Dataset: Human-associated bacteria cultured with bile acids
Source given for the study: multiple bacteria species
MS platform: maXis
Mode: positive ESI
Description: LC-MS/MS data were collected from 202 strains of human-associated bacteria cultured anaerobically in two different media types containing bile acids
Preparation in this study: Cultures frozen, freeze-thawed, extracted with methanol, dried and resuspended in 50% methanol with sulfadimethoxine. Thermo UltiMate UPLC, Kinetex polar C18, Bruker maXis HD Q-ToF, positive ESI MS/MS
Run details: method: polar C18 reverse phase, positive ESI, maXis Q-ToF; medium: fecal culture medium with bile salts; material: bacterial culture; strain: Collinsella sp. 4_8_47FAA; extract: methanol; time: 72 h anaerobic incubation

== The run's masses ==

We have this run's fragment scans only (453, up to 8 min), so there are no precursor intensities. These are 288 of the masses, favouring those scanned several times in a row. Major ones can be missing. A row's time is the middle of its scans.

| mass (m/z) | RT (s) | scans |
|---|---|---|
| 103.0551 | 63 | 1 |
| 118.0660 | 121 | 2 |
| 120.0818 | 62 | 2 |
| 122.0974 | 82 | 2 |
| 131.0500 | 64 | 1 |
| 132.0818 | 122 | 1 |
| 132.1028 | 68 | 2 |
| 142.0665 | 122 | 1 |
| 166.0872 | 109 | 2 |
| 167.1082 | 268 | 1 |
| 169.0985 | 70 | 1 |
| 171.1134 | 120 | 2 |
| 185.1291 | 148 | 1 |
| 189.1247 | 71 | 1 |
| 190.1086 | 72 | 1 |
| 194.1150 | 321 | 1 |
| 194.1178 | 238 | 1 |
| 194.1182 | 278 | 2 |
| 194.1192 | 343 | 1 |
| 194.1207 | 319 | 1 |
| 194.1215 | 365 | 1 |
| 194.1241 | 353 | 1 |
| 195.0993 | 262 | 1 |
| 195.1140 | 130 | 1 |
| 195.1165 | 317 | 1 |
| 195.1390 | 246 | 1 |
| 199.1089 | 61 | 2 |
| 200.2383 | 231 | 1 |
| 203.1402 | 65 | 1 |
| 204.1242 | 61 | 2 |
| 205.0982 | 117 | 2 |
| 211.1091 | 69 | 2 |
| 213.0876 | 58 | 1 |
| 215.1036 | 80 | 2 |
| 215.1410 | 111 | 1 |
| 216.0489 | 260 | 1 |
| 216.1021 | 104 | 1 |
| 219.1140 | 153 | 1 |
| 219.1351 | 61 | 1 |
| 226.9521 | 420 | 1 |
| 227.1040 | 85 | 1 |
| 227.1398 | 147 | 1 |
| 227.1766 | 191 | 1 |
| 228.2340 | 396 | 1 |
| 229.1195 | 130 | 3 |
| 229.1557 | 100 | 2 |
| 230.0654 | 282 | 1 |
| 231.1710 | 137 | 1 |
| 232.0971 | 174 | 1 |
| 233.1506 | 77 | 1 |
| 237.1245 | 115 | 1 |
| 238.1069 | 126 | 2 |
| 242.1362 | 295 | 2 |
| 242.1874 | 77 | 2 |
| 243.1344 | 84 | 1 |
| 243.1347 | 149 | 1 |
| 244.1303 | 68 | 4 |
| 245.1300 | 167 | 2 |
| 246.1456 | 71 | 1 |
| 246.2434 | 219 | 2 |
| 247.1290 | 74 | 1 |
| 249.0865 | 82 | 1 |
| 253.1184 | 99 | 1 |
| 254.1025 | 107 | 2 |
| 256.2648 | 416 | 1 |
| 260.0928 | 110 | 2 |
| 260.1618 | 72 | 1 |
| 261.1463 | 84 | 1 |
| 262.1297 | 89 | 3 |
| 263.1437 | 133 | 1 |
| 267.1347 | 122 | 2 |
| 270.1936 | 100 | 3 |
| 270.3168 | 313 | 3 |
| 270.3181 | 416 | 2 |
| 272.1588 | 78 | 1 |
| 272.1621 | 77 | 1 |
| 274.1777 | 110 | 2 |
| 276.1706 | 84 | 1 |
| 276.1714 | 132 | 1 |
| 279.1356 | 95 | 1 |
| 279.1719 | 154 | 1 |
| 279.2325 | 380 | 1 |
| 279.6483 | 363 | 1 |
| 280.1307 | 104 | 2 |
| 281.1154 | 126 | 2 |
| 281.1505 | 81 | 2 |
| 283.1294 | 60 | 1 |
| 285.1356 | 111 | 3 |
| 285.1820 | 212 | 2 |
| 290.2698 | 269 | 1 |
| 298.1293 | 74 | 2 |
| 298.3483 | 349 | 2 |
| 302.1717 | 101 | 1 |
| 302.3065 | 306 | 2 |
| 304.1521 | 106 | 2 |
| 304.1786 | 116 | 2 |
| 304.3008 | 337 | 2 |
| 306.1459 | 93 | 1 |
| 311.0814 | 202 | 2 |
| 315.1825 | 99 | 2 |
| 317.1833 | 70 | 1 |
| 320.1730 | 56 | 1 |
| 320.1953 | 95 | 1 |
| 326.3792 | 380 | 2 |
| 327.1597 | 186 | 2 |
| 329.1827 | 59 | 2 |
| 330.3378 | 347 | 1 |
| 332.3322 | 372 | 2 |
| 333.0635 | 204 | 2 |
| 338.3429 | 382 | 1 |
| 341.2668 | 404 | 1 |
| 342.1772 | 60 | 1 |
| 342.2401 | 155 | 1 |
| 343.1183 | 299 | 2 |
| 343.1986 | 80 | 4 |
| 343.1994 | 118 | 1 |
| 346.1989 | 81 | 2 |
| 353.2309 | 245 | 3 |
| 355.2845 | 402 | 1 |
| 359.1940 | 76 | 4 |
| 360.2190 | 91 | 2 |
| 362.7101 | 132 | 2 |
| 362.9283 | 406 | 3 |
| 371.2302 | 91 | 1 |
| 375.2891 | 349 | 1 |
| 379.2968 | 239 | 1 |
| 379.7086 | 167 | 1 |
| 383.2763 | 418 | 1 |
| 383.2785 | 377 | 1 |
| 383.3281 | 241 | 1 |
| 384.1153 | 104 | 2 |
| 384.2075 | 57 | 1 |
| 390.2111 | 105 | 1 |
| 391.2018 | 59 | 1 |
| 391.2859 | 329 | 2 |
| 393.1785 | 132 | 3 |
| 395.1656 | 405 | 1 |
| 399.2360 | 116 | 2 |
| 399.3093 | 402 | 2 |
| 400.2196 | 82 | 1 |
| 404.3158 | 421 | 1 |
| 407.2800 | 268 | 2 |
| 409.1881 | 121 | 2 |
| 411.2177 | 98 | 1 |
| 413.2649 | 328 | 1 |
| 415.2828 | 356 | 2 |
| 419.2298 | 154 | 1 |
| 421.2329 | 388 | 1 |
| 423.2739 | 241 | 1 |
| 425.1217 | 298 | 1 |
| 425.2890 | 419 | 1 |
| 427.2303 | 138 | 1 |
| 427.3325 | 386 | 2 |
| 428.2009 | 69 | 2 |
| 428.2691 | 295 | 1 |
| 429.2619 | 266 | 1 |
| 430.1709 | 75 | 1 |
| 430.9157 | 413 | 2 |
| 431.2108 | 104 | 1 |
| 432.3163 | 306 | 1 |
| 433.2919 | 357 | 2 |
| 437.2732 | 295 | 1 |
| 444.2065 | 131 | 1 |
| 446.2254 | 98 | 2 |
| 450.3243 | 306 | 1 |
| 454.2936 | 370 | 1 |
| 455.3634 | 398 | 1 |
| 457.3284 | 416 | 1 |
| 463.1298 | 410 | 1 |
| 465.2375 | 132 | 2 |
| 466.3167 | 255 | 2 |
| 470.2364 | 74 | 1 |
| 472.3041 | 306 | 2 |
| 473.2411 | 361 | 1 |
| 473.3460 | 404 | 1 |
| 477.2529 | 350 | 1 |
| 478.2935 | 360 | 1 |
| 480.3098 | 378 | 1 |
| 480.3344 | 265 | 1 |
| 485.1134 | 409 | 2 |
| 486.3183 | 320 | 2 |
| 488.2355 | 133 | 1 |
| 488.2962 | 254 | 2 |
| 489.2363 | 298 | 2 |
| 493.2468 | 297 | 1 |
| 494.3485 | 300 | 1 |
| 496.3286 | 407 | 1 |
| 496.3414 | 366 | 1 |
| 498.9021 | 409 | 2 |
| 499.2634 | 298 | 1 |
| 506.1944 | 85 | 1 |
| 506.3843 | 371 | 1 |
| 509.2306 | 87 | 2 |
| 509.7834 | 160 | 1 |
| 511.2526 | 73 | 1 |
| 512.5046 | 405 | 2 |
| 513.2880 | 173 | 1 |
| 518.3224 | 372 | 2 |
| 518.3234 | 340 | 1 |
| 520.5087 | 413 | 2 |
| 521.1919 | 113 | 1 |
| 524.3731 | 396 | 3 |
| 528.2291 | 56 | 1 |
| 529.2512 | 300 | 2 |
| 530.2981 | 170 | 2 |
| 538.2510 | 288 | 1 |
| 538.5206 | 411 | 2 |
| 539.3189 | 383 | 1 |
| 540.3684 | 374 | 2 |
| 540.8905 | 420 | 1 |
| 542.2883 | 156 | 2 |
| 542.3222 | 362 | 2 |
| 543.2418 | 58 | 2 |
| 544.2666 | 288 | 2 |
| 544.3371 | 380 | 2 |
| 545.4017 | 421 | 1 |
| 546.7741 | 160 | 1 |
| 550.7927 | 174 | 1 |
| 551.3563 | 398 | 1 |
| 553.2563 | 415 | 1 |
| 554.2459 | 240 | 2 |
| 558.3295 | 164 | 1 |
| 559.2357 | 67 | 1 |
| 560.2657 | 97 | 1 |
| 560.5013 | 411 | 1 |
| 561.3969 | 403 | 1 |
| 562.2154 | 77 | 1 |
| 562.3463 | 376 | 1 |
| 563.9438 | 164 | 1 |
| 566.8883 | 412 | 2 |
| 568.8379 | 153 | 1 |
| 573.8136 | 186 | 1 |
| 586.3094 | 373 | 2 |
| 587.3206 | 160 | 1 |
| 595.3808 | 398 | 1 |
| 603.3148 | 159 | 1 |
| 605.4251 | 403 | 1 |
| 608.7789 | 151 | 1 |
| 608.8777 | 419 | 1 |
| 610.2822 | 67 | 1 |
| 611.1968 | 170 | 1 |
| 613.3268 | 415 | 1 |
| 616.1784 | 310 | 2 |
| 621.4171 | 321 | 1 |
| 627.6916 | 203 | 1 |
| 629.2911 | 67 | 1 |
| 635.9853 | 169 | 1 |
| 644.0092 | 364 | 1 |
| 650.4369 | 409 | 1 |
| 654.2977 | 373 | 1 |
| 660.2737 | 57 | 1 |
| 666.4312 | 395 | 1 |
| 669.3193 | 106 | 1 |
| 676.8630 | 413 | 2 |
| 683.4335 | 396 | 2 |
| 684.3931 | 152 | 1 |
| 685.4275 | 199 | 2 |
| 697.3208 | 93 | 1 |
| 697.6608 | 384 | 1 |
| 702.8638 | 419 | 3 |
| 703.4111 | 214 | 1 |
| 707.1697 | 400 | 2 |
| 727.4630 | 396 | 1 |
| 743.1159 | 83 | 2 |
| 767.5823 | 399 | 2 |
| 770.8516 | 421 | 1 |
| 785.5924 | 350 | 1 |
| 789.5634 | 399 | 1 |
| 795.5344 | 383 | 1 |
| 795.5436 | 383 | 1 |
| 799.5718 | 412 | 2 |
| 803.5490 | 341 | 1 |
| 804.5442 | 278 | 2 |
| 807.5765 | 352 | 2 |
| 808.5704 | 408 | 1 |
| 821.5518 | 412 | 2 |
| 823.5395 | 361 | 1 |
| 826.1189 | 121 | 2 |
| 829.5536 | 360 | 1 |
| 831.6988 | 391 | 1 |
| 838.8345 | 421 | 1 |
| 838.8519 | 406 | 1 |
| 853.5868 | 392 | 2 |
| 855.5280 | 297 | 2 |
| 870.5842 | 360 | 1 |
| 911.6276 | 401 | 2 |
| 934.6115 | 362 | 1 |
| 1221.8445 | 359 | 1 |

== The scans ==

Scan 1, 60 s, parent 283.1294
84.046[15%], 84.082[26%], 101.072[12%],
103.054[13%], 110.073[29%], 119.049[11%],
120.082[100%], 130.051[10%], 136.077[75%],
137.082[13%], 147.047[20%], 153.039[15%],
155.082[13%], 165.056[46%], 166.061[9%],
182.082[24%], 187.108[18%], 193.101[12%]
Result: Tentatively Thr-Tyr, CC(O)C(N)C(=O)NC(Cc1ccc(O)cc1)C(=O)O or a related isomer (C13H18N2O5, [M+H]+). Confidence 0.51. Class: Carboxylic acids and derivatives.
Structure candidates for C13H18N2O5 [M+H]+, most likely first: Thr-Tyr, CC(O)C(N)C(=O)NC(Cc1ccc(O)cc1)C(=O)O (0.40); none of these (0.60)
Fragment ions: 84.046 C4H6NO+; 84.082 C5H10N+; 101.072 C4H9N2O+; 119.049 C8H7O+; 120.082 C8H10N+; 130.051 C5H8NO3+; 136.077 C8H10NO+; 155.082 C7H11N2O2+; 165.056 C9H9O3+; 182.082 C9H12NO3+

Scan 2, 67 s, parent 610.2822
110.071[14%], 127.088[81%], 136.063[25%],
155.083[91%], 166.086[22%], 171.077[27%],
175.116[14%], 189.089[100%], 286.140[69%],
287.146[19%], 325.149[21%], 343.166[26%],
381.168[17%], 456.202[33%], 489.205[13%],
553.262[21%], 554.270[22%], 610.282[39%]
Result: Tentatively NCC(=O)N1CCCC1C(=O)N1CC(O)CC1C(=O)NCC(=O)N1CCCC1C(=O)N1CC(O)CC1C(=O)NCC(=O)O or a related isomer (C26H39N7O10, [M+H]+). Confidence 0.50.
Structure candidates for C26H39N7O10 [M+H]+, most likely first: NCC(=O)N1CCCC1C(=O)N1CC(O)CC1C(=O)NCC(=O)N1CCCC1C(=O)N1CC(O)CC1C(=O)NCC(=O)O (0.40); none of these (0.60)
Fragment ions: 110.071 C5H8N3+; 127.088 C6H11N2O+; 136.063 C5H6N5+; 155.083 C7H11N2O2+; 166.086 C7H10N4O+•; 171.077 C7H11N2O3+; 381.168 C18H25N2O7+; 553.262 C24H37N6O9+ (C2H3NO lost)

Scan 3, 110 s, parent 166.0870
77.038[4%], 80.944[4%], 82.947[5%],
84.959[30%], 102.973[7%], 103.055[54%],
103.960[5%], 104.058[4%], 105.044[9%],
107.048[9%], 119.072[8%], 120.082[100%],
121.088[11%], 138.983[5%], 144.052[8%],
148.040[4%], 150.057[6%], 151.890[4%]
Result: [M+H]+ of C9H11NO2, probably Phenylalanine, NC(Cc1ccccc1)C(=O)O. Confidence 0.80. Class: Carboxylic acids and derivatives. A better scan would help confirm this.
Structure candidates for C9H11NO2 [M+H]+, most likely first: Phenylalanine, NC(Cc1ccccc1)C(=O)O (0.80); none of these (0.20)
Fragment ions: 103.055 C8H7+ (CH5NO2 lost); 120.082 C8H10N+ phenylalanine immonium

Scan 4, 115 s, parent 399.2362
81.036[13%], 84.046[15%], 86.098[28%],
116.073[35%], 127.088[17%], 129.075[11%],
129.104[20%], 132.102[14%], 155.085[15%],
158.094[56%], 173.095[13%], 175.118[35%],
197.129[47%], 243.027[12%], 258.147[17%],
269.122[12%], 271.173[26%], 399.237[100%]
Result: Tentatively Pyroglutamylisoleucylarginine, CCC(C)C(NC(=O)C1CCC(=O)N1)C(=O)NC(CCCN=C(N)N)C(=O)O or a related isomer (C17H30N6O5, [M+H]+). Confidence 0.59.
Fragment ions: 84.046 C4H6NO+; 127.088 C6H11N2O+; 129.104 C6H13N2O+; 132.102 C6H14NO2+; 158.094 C6H12N3O2+; 173.095 C10H11N3+•; 197.129 C10H17N2O2+; 258.147 C11H20N3O4+; 271.173 C7H23N6O5+; 399.237 C17H31N6O5+ (precursor)

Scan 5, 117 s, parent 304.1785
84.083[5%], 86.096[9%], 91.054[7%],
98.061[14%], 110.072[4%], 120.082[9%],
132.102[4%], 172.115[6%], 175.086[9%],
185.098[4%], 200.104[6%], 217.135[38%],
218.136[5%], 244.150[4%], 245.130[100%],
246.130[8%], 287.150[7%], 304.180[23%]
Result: [M+H]+ of C15H21N5O2; probably N=C(N)NCCCC1NC(=O)C(Cc2ccccc2)NC1=O or a near isomer. Confidence 0.73. Class: Carboxylic acids and derivatives.
Fragment ions: 91.054 C7H7+; 98.061 C5H8NO+; 110.072 C5H8N3+; 120.082 C8H10N+; 217.135 C13H17N2O+ (C2H5N3O lost); 245.130 C14H17N2O2+ (CH5N3 lost); 304.180 C15H22N5O2+ (precursor)

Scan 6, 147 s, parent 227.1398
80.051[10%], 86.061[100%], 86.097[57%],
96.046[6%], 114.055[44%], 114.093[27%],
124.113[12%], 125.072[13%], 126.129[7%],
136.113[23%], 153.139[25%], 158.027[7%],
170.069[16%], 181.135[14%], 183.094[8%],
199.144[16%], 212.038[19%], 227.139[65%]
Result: Formula C11H18N2O3, ion [M+H]+. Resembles cyclo(L-Leu-L-4-Hyp) (CC(C)CC1NC(=O)C2CC(O)CN2C1=O) but not peak for peak; possibly an isomer.
Fragment ions: 80.051 C5H6N+; 86.061 C4H8NO+; 86.097 C5H12N+; 114.055 C5H8NO2+; 114.093 C6H12NO+; 124.113 C8H14N+; 136.113 C9H14N+ (C2H5NO3 lost); 153.139 C9H17N2+ (C2H2O3 lost); 170.069 C7H10N2O3+•; 181.135 C10H17N2O+ (CH2O2 lost); 227.139 C11H19N2O3+ (precursor)

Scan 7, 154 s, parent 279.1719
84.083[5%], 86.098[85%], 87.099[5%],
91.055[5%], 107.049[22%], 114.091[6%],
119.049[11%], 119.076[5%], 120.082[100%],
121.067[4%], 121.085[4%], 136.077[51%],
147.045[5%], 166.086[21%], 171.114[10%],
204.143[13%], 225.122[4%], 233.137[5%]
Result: [M+H]+ of C15H22N2O3; probably H-Ile-Phe, CCC(C)C(N)C(=O)NC(Cc1ccccc1)C(=O)O or a near isomer. Confidence 0.79. Class: Carboxylic acids and derivatives.
Fragment ions: 86.098 C5H12N+; 91.055 C7H7+; 107.049 C7H7O+; 114.091 C6H12NO+; 119.049 C8H7O+; 120.082 C8H10N+; 121.067 C8H9O+; 136.077 C8H10NO+; 147.045 C9H7O2+; 166.086 C9H12NO2+; 171.114 C8H15N2O2+

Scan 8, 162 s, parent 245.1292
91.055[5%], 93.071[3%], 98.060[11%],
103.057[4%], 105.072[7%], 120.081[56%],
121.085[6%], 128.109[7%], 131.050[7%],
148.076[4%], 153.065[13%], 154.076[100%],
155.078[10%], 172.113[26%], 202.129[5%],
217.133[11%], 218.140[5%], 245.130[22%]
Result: Tentatively cyclo(L-Phe-D-Pro), O=C1NC(Cc2ccccc2)C(=O)N2CCCC12 or a related isomer (C14H16N2O2, [M+H]+). A better scan would help confirm this. Confidence 0.52.
Fragment ions: 91.055 C7H7+; 120.081 C8H10N+; 131.050 C9H7O+; 148.076 C9H10NO+ (C5H7NO lost); 154.076 C7H10N2O2+•; 172.113 C12H14N+ (C2H3NO2 lost); 245.130 C14H17N2O2+ (precursor)

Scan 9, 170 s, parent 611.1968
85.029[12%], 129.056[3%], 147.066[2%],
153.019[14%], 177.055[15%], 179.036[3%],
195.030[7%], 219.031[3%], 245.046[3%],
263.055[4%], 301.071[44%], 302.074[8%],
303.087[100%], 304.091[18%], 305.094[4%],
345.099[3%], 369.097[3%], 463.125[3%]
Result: [M+H]+ of Hesperidin (C28H34O15); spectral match. COc1ccc(C2CC(=O)c3c(O)cc(OC4OC(COC5OC(C)C(O)C(O)C5O)C(O)C(O)C4O)cc3O2)cc1O Ambiguous: Neohesperidin (COc1ccc(C2CC(=O)c3c(O)cc(OC4OC(CO)C(O)C(O)C4OC4OC(C)C(O)C(O)C4O)cc3O2)cc1O) fits too.
Fragment ions: 85.029 C4H5O2+; 129.056 C6H9O3+; 153.019 C7H5O4+; 177.055 C10H9O3+; 179.036 C9H7O4+; 195.030 C9H7O5+; 219.031 C11H7O5+; 245.046 C13H9O5+; 301.071 C16H13O6+; 303.087 C16H15O6+; 345.099 C18H17O7+

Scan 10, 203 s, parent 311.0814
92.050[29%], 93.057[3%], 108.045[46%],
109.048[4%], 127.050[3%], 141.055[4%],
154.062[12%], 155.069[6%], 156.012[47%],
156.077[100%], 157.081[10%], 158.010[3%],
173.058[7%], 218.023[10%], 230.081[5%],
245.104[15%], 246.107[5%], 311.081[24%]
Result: [M+H]+ of C12H14N4O4S, probably Sulfadimethoxine, COc1cc(NS(=O)(=O)c2ccc(N)cc2)nc(OC)n1. Confidence 0.79. Class: Benzene and substituted derivatives.
Structure candidates for C12H14N4O4S [M+H]+, most likely first: Sulfadimethoxine, COc1cc(NS(=O)(=O)c2ccc(N)cc2)nc(OC)n1 (0.79); sulphamoprine, COc1cc(OC)nc(NS(=O)(=O)c2ccc(N)cc2)n1 (0.09); Sulfadoxine, COc1ncnc(NS(=O)(=O)c2ccc(N)cc2)c1OC (0.05); none of these (0.07)
Fragment ions: 92.050 C6H6N+; 108.045 C6H6NO+; 141.055 C7H9O3+; 154.062 C6H8N3O2+; 156.012 C6H6NO2S+; 156.077 C6H10N3O2+; 245.104 C12H13N4O2+ (H2O2S lost); 311.081 C12H15N4O4S+ (precursor)

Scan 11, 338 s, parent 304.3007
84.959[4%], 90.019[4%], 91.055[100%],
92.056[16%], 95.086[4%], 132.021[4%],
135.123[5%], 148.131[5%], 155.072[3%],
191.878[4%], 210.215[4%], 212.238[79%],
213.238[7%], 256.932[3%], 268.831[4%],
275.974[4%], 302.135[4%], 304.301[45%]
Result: [M]+ of C21H38N; probably Benzododecinium, CCCCCCCCCCCC[N+](C)(C)Cc1ccccc1 or a near isomer. Confidence 0.87. Class: Benzene and substituted derivatives. A better scan would help confirm this.
Fragment ions: 91.055 C7H7+; 212.238 C14H30N+ (C7H8 lost); 304.301 C21H38N+ (precursor)

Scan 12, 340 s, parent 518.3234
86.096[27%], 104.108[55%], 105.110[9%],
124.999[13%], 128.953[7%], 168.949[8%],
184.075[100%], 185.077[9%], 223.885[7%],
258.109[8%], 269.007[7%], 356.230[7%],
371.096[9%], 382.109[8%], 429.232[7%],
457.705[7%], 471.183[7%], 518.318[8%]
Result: Level 3: LPC 18:3 | C26H48NO7P | [M+H]+.
Fragment ions: 86.096 C5H12N+; 104.108 C5H14NO+; 184.075 C5H15NO4P+

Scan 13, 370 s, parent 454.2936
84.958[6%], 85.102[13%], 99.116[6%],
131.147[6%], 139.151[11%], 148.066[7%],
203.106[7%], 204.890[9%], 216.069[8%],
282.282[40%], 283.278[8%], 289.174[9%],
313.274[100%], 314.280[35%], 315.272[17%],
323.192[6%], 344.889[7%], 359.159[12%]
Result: Fragments are those of a lysophosphatidylethanolamine. Mass fits LPE 16:0, C21H44NO7P, as [M+H]+.
Fragment ions: 85.102 C6H13+; 282.282 C18H36NO+; 313.274 C19H37O3+

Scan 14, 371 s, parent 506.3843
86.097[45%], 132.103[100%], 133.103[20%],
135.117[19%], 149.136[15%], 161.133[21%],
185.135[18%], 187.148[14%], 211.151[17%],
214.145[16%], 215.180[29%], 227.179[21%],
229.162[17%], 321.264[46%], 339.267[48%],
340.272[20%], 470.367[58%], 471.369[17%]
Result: [M+H]+ of C30H51NO5; probably leucinodeoxycholic acid, CC(C)CC(NC(=O)CCC(C)C1CCC2C3CCC4CC(O)CCC4(C)C3CC(O)C12C)C(=O)O or a near isomer. Confidence 0.73. Class: Steroids and steroid derivatives.
Fragment ions: 86.097 C5H12N+; 132.103 C6H14NO2+; 133.103 C10H13+; 135.117 C10H15+; 161.133 C12H17+; 185.135 C14H17+; 214.145 C11H20NO3+; 215.180 C16H23+; 321.264 C17H37O5+; 470.367 C30H48NO3+ (2 H2O lost)

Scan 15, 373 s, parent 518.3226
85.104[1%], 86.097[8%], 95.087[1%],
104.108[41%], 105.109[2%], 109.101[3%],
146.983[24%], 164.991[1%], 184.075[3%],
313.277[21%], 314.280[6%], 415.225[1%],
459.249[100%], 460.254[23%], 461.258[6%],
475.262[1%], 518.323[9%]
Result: [M+Na]+ of LPC 16:0, C24H50NO7P; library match, given at the level the spectrum supports. Branching and the place of the chain on the backbone are not determined.
Fragment ions: 86.097 C5H12N+; 95.087 C7H11+; 104.108 C5H14NO+; 109.101 C8H13+; 146.983 C2H5NaO4P+; 313.277 C19H37O3+; 415.225 C19H37NaO6P+; 459.249 C21H41NaO7P+ (C3H9N lost); 518.323 C24H50NNaO7P+ (precursor)

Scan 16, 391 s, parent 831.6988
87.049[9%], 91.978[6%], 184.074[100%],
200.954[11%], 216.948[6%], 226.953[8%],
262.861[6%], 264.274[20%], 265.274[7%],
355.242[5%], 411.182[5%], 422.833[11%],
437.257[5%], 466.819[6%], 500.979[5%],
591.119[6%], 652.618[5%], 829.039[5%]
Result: Tentatively the lipid SM 42:1;O3 (C47H95N2O7P, [M+H]+). A better scan would help confirm this. Confidence 0.69.
Fragment ions: 184.074 C5H15NO4P+

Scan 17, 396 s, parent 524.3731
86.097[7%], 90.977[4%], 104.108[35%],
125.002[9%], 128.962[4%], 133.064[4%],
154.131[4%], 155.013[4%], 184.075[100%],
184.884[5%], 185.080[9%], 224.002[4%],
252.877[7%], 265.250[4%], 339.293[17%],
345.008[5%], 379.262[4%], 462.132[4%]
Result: LPC 18:0, C26H54NO7P, [M+H]+; lysophosphatidylcholine by its class-specific fragments.
Fragment ions: 86.097 C5H12N+; 104.108 C5H14NO+; 184.075 C5H15NO4P+; 339.293 C21H39O3+

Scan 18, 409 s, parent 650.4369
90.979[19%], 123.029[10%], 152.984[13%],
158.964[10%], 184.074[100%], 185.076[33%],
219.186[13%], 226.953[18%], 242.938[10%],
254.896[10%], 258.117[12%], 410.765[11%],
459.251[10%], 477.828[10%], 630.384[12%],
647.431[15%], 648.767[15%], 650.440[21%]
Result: Tentatively the lipid PC 25:1;O (C33H64NO9P, [M+H]+). Some main peaks are unassigned, so the spectrum may be mixed.

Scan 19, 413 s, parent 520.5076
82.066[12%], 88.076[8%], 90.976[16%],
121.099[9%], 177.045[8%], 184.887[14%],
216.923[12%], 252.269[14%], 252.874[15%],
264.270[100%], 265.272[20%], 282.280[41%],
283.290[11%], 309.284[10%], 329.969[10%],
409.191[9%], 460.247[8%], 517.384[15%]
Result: Fragments are those of a ceramide. Mass fits Cer 18:1;O2/16:0, C34H67NO3, as [M+H-H2O]+.
Fragment ions: 82.066 C5H8N+; 88.076 C4H10NO+; 252.269 C17H34N+; 264.270 C18H34N+; 282.280 C18H36NO+

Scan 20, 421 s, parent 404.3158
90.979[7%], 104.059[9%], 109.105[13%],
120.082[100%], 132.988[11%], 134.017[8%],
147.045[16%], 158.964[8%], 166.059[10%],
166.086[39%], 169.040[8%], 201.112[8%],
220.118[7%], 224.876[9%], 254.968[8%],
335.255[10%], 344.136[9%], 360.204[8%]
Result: [M+H]+ of C25H41NO3; probably Phe-C16:0, CCCCCCCCCCCCCCCC(=O)NC(Cc1ccccc1)C(=O)O or a near isomer. Confidence 0.73. Class: Carboxylic acids and derivatives.
Structure candidates for C25H41NO3 [M+H]+, most likely first: Phe-C16:0, CCCCCCCCCCCCCCCC(=O)NC(Cc1ccccc1)C(=O)O (0.44); none of these (0.56)
Fragment ions: 120.082 C8H10N+; 147.045 C9H7O2+; 166.086 C9H12NO2+

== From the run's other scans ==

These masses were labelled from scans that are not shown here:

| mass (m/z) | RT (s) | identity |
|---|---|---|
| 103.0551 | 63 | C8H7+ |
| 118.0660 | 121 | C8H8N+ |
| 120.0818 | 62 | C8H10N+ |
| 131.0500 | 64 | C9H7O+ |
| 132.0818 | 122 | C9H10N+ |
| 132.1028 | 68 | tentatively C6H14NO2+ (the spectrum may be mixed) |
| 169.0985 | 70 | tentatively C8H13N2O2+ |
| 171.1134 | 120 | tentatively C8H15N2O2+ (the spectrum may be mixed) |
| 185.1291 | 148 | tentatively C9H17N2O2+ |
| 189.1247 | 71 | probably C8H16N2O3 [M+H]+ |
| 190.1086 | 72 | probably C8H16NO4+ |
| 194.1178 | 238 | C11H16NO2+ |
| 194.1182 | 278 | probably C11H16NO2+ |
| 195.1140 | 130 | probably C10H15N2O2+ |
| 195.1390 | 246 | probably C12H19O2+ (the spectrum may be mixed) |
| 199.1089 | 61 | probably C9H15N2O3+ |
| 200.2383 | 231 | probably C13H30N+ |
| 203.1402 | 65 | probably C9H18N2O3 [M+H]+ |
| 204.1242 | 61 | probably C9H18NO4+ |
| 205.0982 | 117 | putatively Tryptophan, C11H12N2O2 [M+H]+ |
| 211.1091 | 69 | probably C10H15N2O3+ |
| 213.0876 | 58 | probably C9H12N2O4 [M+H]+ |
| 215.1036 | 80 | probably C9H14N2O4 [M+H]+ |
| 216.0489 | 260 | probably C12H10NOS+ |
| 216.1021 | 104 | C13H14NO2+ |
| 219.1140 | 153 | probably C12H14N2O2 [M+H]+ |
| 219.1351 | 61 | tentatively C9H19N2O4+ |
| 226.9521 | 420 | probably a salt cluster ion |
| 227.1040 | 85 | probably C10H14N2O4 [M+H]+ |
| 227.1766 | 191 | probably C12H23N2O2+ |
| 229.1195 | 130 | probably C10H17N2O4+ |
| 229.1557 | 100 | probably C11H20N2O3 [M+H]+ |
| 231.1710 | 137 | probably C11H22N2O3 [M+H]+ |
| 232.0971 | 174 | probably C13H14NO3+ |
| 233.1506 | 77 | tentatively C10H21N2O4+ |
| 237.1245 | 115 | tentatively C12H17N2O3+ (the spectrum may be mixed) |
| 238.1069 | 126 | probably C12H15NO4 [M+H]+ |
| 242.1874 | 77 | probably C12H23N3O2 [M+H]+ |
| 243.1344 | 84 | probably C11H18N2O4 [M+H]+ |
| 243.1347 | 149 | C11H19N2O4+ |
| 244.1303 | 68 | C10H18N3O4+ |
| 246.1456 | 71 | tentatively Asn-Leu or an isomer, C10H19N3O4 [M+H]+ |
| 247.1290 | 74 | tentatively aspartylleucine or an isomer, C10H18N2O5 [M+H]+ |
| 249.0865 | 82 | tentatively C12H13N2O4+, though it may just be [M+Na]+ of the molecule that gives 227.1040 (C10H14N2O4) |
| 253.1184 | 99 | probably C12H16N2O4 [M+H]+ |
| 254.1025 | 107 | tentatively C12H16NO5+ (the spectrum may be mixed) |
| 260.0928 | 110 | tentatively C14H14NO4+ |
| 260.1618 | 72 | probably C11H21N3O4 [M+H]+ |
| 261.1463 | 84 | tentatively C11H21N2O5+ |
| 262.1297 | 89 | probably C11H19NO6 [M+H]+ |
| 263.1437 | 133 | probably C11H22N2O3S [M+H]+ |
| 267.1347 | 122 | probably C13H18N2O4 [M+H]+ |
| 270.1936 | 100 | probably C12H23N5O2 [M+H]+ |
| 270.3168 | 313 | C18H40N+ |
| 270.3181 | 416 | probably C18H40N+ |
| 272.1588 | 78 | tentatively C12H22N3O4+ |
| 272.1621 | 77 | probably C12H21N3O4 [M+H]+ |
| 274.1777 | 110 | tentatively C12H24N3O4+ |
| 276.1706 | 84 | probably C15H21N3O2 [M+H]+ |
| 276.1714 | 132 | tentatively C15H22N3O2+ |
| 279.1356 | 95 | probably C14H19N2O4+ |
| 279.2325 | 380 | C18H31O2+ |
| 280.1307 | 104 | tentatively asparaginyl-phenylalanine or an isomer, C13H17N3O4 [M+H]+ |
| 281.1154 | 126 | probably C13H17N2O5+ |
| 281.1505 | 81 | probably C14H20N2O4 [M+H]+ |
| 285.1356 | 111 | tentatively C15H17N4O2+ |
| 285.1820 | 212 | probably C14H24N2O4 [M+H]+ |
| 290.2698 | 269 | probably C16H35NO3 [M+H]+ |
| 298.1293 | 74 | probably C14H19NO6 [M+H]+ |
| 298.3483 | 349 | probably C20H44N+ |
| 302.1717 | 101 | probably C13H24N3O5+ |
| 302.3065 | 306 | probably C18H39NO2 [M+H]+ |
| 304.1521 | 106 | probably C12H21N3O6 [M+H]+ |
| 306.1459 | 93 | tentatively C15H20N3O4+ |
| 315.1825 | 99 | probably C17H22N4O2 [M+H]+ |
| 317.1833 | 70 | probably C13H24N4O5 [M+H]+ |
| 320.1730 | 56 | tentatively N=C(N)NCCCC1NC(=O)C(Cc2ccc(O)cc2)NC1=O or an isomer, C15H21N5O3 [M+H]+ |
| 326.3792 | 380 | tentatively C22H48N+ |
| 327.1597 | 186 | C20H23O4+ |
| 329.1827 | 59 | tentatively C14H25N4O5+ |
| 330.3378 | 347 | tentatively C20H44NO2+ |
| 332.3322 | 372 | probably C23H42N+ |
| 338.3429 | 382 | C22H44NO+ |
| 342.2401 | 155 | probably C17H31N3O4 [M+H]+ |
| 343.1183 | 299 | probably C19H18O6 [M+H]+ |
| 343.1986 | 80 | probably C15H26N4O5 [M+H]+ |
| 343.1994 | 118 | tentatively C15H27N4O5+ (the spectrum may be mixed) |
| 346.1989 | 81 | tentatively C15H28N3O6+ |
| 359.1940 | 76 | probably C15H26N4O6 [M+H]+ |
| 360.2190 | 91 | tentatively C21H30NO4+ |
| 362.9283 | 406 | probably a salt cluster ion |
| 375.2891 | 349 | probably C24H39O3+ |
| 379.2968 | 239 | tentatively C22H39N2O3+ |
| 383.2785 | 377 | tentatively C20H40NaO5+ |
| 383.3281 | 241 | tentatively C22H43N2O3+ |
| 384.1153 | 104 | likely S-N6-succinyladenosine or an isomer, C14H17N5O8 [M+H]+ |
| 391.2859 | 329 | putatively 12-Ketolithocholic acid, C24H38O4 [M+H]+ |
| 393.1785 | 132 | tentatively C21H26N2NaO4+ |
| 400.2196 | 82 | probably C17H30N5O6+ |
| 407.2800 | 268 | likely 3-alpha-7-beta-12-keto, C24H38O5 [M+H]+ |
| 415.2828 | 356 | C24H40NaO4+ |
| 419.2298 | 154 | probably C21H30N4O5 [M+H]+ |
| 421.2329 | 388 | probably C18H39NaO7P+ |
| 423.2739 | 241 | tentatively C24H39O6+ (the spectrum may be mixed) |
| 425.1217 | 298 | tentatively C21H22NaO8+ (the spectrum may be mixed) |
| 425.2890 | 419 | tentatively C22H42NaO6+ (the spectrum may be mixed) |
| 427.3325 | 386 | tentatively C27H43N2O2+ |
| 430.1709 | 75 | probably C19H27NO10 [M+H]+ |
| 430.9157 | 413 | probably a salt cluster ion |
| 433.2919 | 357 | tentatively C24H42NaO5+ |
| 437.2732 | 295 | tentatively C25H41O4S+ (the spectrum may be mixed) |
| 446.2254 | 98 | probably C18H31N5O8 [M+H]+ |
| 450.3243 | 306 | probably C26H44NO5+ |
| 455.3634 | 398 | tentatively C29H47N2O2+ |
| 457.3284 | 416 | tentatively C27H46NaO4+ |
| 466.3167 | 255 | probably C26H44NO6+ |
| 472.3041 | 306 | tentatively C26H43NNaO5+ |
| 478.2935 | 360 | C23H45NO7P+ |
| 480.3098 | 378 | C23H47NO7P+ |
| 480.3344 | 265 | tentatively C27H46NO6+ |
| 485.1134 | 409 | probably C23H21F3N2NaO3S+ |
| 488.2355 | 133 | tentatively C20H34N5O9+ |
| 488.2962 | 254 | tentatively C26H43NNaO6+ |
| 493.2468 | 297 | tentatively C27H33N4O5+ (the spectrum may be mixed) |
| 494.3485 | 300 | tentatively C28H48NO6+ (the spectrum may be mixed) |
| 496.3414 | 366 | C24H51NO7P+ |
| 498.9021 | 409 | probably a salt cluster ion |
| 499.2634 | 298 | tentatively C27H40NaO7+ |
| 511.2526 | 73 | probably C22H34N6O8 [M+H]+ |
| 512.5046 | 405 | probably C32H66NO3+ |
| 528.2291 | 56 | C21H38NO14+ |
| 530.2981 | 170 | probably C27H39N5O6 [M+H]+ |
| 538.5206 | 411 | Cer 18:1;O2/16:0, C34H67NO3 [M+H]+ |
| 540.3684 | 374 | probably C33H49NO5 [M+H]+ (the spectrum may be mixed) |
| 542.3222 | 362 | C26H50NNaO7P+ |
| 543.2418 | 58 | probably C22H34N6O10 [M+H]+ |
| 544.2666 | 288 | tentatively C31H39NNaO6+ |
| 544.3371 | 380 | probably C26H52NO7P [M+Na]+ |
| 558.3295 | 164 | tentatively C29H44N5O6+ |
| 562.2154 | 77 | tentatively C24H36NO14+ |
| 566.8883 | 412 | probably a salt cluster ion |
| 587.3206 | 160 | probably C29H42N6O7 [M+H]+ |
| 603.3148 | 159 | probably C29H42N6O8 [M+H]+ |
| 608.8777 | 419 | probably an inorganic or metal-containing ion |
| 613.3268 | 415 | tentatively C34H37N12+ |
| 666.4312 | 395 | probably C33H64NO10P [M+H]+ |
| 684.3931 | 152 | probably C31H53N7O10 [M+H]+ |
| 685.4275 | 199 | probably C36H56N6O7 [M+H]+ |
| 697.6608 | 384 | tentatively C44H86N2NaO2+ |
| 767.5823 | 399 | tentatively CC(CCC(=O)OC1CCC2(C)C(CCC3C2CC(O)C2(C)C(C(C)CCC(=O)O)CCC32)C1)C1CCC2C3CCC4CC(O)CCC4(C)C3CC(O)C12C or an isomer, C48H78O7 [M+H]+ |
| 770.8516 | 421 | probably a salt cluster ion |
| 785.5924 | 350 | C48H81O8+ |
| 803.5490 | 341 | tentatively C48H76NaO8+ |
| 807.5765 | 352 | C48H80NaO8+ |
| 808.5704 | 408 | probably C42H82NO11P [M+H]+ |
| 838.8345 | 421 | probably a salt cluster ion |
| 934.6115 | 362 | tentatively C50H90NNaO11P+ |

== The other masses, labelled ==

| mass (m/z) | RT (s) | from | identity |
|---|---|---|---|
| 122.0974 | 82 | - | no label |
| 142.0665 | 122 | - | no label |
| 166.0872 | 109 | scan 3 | likely Phenylalanine, C9H11NO2 [M+H]+ |
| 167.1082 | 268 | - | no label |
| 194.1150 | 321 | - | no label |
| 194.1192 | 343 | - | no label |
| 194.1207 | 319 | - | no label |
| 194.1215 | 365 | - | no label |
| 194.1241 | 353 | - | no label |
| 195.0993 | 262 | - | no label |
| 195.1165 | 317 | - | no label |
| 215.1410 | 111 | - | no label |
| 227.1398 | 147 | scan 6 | tentatively cyclo(L-Leu-L-4-Hyp) or an isomer, C11H18N2O3 [M+H]+ |
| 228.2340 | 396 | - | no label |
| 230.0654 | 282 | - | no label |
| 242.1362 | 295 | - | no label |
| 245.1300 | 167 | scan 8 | tentatively cyclo(L-Phe-D-Pro) or an isomer, C14H16N2O2 [M+H]+ |
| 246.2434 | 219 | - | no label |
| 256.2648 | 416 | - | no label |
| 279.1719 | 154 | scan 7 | likely H-Ile-Phe or an isomer, C15H22N2O3 [M+H]+ |
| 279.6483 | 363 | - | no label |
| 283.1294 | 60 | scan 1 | tentatively Thr-Tyr or an isomer, C13H18N2O5 [M+H]+ |
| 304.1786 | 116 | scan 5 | likely N=C(N)NCCCC1NC(=O)C(Cc2ccccc2)NC1=O or an isomer, C15H21N5O2 [M+H]+ |
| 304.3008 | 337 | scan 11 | likely Benzododecinium or an isomer, C21H38N [M]+, usually a lab contaminant |
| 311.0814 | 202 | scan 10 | likely Sulfadimethoxine, C12H14N4O4S [M+H]+, often an added standard |
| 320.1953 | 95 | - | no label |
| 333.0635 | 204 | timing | probably [M+Na]+ of the molecule that gives 311.0814 (likely Sulfadimethoxine), often an added standard |
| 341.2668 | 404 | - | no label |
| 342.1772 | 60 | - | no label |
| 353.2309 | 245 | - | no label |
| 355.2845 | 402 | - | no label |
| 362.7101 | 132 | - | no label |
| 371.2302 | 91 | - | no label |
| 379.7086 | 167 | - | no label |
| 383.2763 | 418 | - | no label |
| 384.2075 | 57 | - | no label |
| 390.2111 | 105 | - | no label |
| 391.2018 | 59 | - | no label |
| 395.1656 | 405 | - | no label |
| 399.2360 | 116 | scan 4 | tentatively Pyroglutamylisoleucylarginine or an isomer, C17H30N6O5 [M+H]+ |
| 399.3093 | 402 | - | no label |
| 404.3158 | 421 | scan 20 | likely Phe-C16:0 or an isomer, C25H41NO3 [M+H]+ |
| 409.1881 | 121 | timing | probably [2M+H]+ of the molecule that gives 205.0982 (putatively Tryptophan) |
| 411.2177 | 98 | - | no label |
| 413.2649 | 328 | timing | probably [M+Na]+ of the molecule that gives 391.2859 (putatively 12-Ketolithocholic acid) |
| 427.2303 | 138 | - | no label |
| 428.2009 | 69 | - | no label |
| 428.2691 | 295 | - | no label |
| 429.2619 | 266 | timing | probably [M+Na]+ of the molecule that gives 407.2800 (likely 3-alpha-7-beta-12-keto) |
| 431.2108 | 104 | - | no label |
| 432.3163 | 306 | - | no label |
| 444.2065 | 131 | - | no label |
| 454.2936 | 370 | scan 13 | LPE 16:0, C21H44NO7P [M+H]+ |
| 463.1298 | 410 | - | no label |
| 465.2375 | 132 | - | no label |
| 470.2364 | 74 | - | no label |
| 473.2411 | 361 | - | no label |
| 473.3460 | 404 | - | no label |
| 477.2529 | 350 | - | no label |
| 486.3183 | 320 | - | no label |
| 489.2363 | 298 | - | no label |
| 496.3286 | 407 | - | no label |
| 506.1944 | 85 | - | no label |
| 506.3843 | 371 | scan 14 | likely leucinodeoxycholic acid or an isomer, C30H51NO5 [M+H]+ |
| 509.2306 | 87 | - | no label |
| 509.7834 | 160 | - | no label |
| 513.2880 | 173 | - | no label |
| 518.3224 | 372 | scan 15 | putatively LPC 16:0, C24H50NO7P [M+Na]+ |
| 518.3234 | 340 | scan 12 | LPC 18:3, C26H48NO7P [M+H]+ |
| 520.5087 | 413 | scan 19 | Cer 18:1;O2/16:0, C34H67NO3 [M+H-H2O]+ |
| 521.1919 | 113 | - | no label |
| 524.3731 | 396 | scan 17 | LPC 18:0, C26H54NO7P [M+H]+ |
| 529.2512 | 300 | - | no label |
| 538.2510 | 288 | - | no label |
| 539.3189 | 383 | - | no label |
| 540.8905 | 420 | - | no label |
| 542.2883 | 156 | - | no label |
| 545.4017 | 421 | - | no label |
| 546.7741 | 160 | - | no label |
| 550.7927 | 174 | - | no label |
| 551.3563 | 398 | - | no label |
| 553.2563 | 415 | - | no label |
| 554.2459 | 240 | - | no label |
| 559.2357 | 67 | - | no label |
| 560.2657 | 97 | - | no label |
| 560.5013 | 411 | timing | probably [M+Na]+ of the molecule that gives 538.5206 (Cer 18:1;O2/16:0) |
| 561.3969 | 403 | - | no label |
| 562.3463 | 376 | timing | probably [M+Na]+ of the molecule that gives 540.3684 (C33H49NO5) |
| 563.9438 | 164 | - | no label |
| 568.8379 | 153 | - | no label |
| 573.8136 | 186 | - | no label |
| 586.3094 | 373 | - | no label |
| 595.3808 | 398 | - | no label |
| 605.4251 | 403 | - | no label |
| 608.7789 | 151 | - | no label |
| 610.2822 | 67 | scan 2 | tentatively NCC(=O)N1CCCC1C(=O)N1CC(O)CC1C(=O)NCC(=O)N1CCCC1C(=O)N1CC(O)CC1C(=O)NCC(=O)O or an isomer, C26H39N7O10 [M+H]+ |
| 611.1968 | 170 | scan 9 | putatively Hesperidin or an isomer, C28H34O15 [M+H]+ |
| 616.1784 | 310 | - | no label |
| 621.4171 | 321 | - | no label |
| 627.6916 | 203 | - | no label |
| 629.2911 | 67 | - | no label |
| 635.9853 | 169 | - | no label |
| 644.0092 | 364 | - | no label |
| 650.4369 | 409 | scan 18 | tentatively PC 25:1;O, C33H64NO9P [M+H]+ (the spectrum may be mixed) |
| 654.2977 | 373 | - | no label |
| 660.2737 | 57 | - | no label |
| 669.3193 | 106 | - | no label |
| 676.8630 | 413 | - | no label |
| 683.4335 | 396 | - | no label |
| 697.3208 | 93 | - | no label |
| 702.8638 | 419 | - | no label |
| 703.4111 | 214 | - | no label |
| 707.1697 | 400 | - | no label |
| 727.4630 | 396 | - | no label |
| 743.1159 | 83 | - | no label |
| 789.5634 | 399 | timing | probably [M+Na]+ of the molecule that gives 767.5823 (C48H78O7) |
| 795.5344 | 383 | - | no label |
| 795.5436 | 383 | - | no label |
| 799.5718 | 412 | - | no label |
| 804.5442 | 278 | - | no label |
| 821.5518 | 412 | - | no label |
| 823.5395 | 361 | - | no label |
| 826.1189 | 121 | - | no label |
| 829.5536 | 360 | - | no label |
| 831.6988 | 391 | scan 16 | tentatively SM 42:1;O3, C47H95N2O7P [M+H]+ |
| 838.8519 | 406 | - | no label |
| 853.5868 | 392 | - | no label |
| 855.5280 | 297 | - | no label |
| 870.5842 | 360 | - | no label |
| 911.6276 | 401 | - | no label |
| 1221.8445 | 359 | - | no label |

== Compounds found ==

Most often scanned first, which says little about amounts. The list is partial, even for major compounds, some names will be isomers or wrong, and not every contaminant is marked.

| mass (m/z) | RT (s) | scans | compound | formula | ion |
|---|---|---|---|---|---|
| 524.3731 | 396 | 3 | LPC 18:0 | C26H54NO7P | [M+H]+ |
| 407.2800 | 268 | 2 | likely 3-alpha-7-beta-12-keto | C24H38O5 | [M+H]+ |
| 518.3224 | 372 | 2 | putatively LPC 16:0 | C24H50NO7P | [M+Na]+ |
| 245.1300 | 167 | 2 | tentatively cyclo(L-Phe-D-Pro) or an isomer | C14H16N2O2 | [M+H]+ |
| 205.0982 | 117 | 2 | putatively Tryptophan | C11H12N2O2 | [M+H]+ |
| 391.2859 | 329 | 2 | putatively 12-Ketolithocholic acid | C24H38O4 | [M+H]+ |
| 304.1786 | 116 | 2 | likely N=C(N)NCCCC1NC(=O)C(Cc2ccccc2)NC1=O or an isomer | C15H21N5O2 | [M+H]+ |
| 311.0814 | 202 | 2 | likely Sulfadimethoxine, often an added standard | C12H14N4O4S | [M+H]+ |
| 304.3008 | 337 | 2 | likely Benzododecinium or an isomer, usually a lab contaminant | C21H38N | [M]+ |
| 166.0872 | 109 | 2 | likely Phenylalanine | C9H11NO2 | [M+H]+ |
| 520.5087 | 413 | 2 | Cer 18:1;O2/16:0 | C34H67NO3 | [M+H-H2O]+ |
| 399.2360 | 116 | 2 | tentatively Pyroglutamylisoleucylarginine or an isomer | C17H30N6O5 | [M+H]+ |
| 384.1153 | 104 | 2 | likely S-N6-succinyladenosine or an isomer | C14H17N5O8 | [M+H]+ |
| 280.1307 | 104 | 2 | tentatively asparaginyl-phenylalanine or an isomer | C13H17N3O4 | [M+H]+ |
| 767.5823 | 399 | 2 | tentatively CC(CCC(=O)OC1CCC2(C)C(CCC3C2CC(O)C2(C)C(C(C)CCC(=O)O)CCC32)C1)C1CCC2C3CCC4CC(O)CCC4(C)C3CC(O)C12C or an isomer | C48H78O7 | [M+H]+ |
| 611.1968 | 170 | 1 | putatively Hesperidin or an isomer | C28H34O15 | [M+H]+ |
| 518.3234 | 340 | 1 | LPC 18:3 | C26H48NO7P | [M+H]+ |
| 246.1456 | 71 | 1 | tentatively Asn-Leu or an isomer | C10H19N3O4 | [M+H]+ |
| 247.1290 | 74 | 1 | tentatively aspartylleucine or an isomer | C10H18N2O5 | [M+H]+ |
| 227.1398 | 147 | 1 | tentatively cyclo(L-Leu-L-4-Hyp) or an isomer | C11H18N2O3 | [M+H]+ |
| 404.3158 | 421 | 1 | likely Phe-C16:0 or an isomer | C25H41NO3 | [M+H]+ |
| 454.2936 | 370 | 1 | LPE 16:0 | C21H44NO7P | [M+H]+ |
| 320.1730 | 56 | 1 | tentatively N=C(N)NCCCC1NC(=O)C(Cc2ccc(O)cc2)NC1=O or an isomer | C15H21N5O3 | [M+H]+ |
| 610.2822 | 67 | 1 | tentatively NCC(=O)N1CCCC1C(=O)N1CC(O)CC1C(=O)NCC(=O)N1CCCC1C(=O)N1CC(O)CC1C(=O)NCC(=O)O or an isomer | C26H39N7O10 | [M+H]+ |
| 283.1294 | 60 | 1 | tentatively Thr-Tyr or an isomer | C13H18N2O5 | [M+H]+ |
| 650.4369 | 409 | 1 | tentatively PC 25:1;O (the spectrum may be mixed) | C33H64NO9P | [M+H]+ |
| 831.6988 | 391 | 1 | tentatively SM 42:1;O3 | C47H95N2O7P | [M+H]+ |
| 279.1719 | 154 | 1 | likely H-Ile-Phe or an isomer | C15H22N2O3 | [M+H]+ |
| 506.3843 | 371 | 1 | likely leucinodeoxycholic acid or an isomer | C30H51NO5 | [M+H]+ |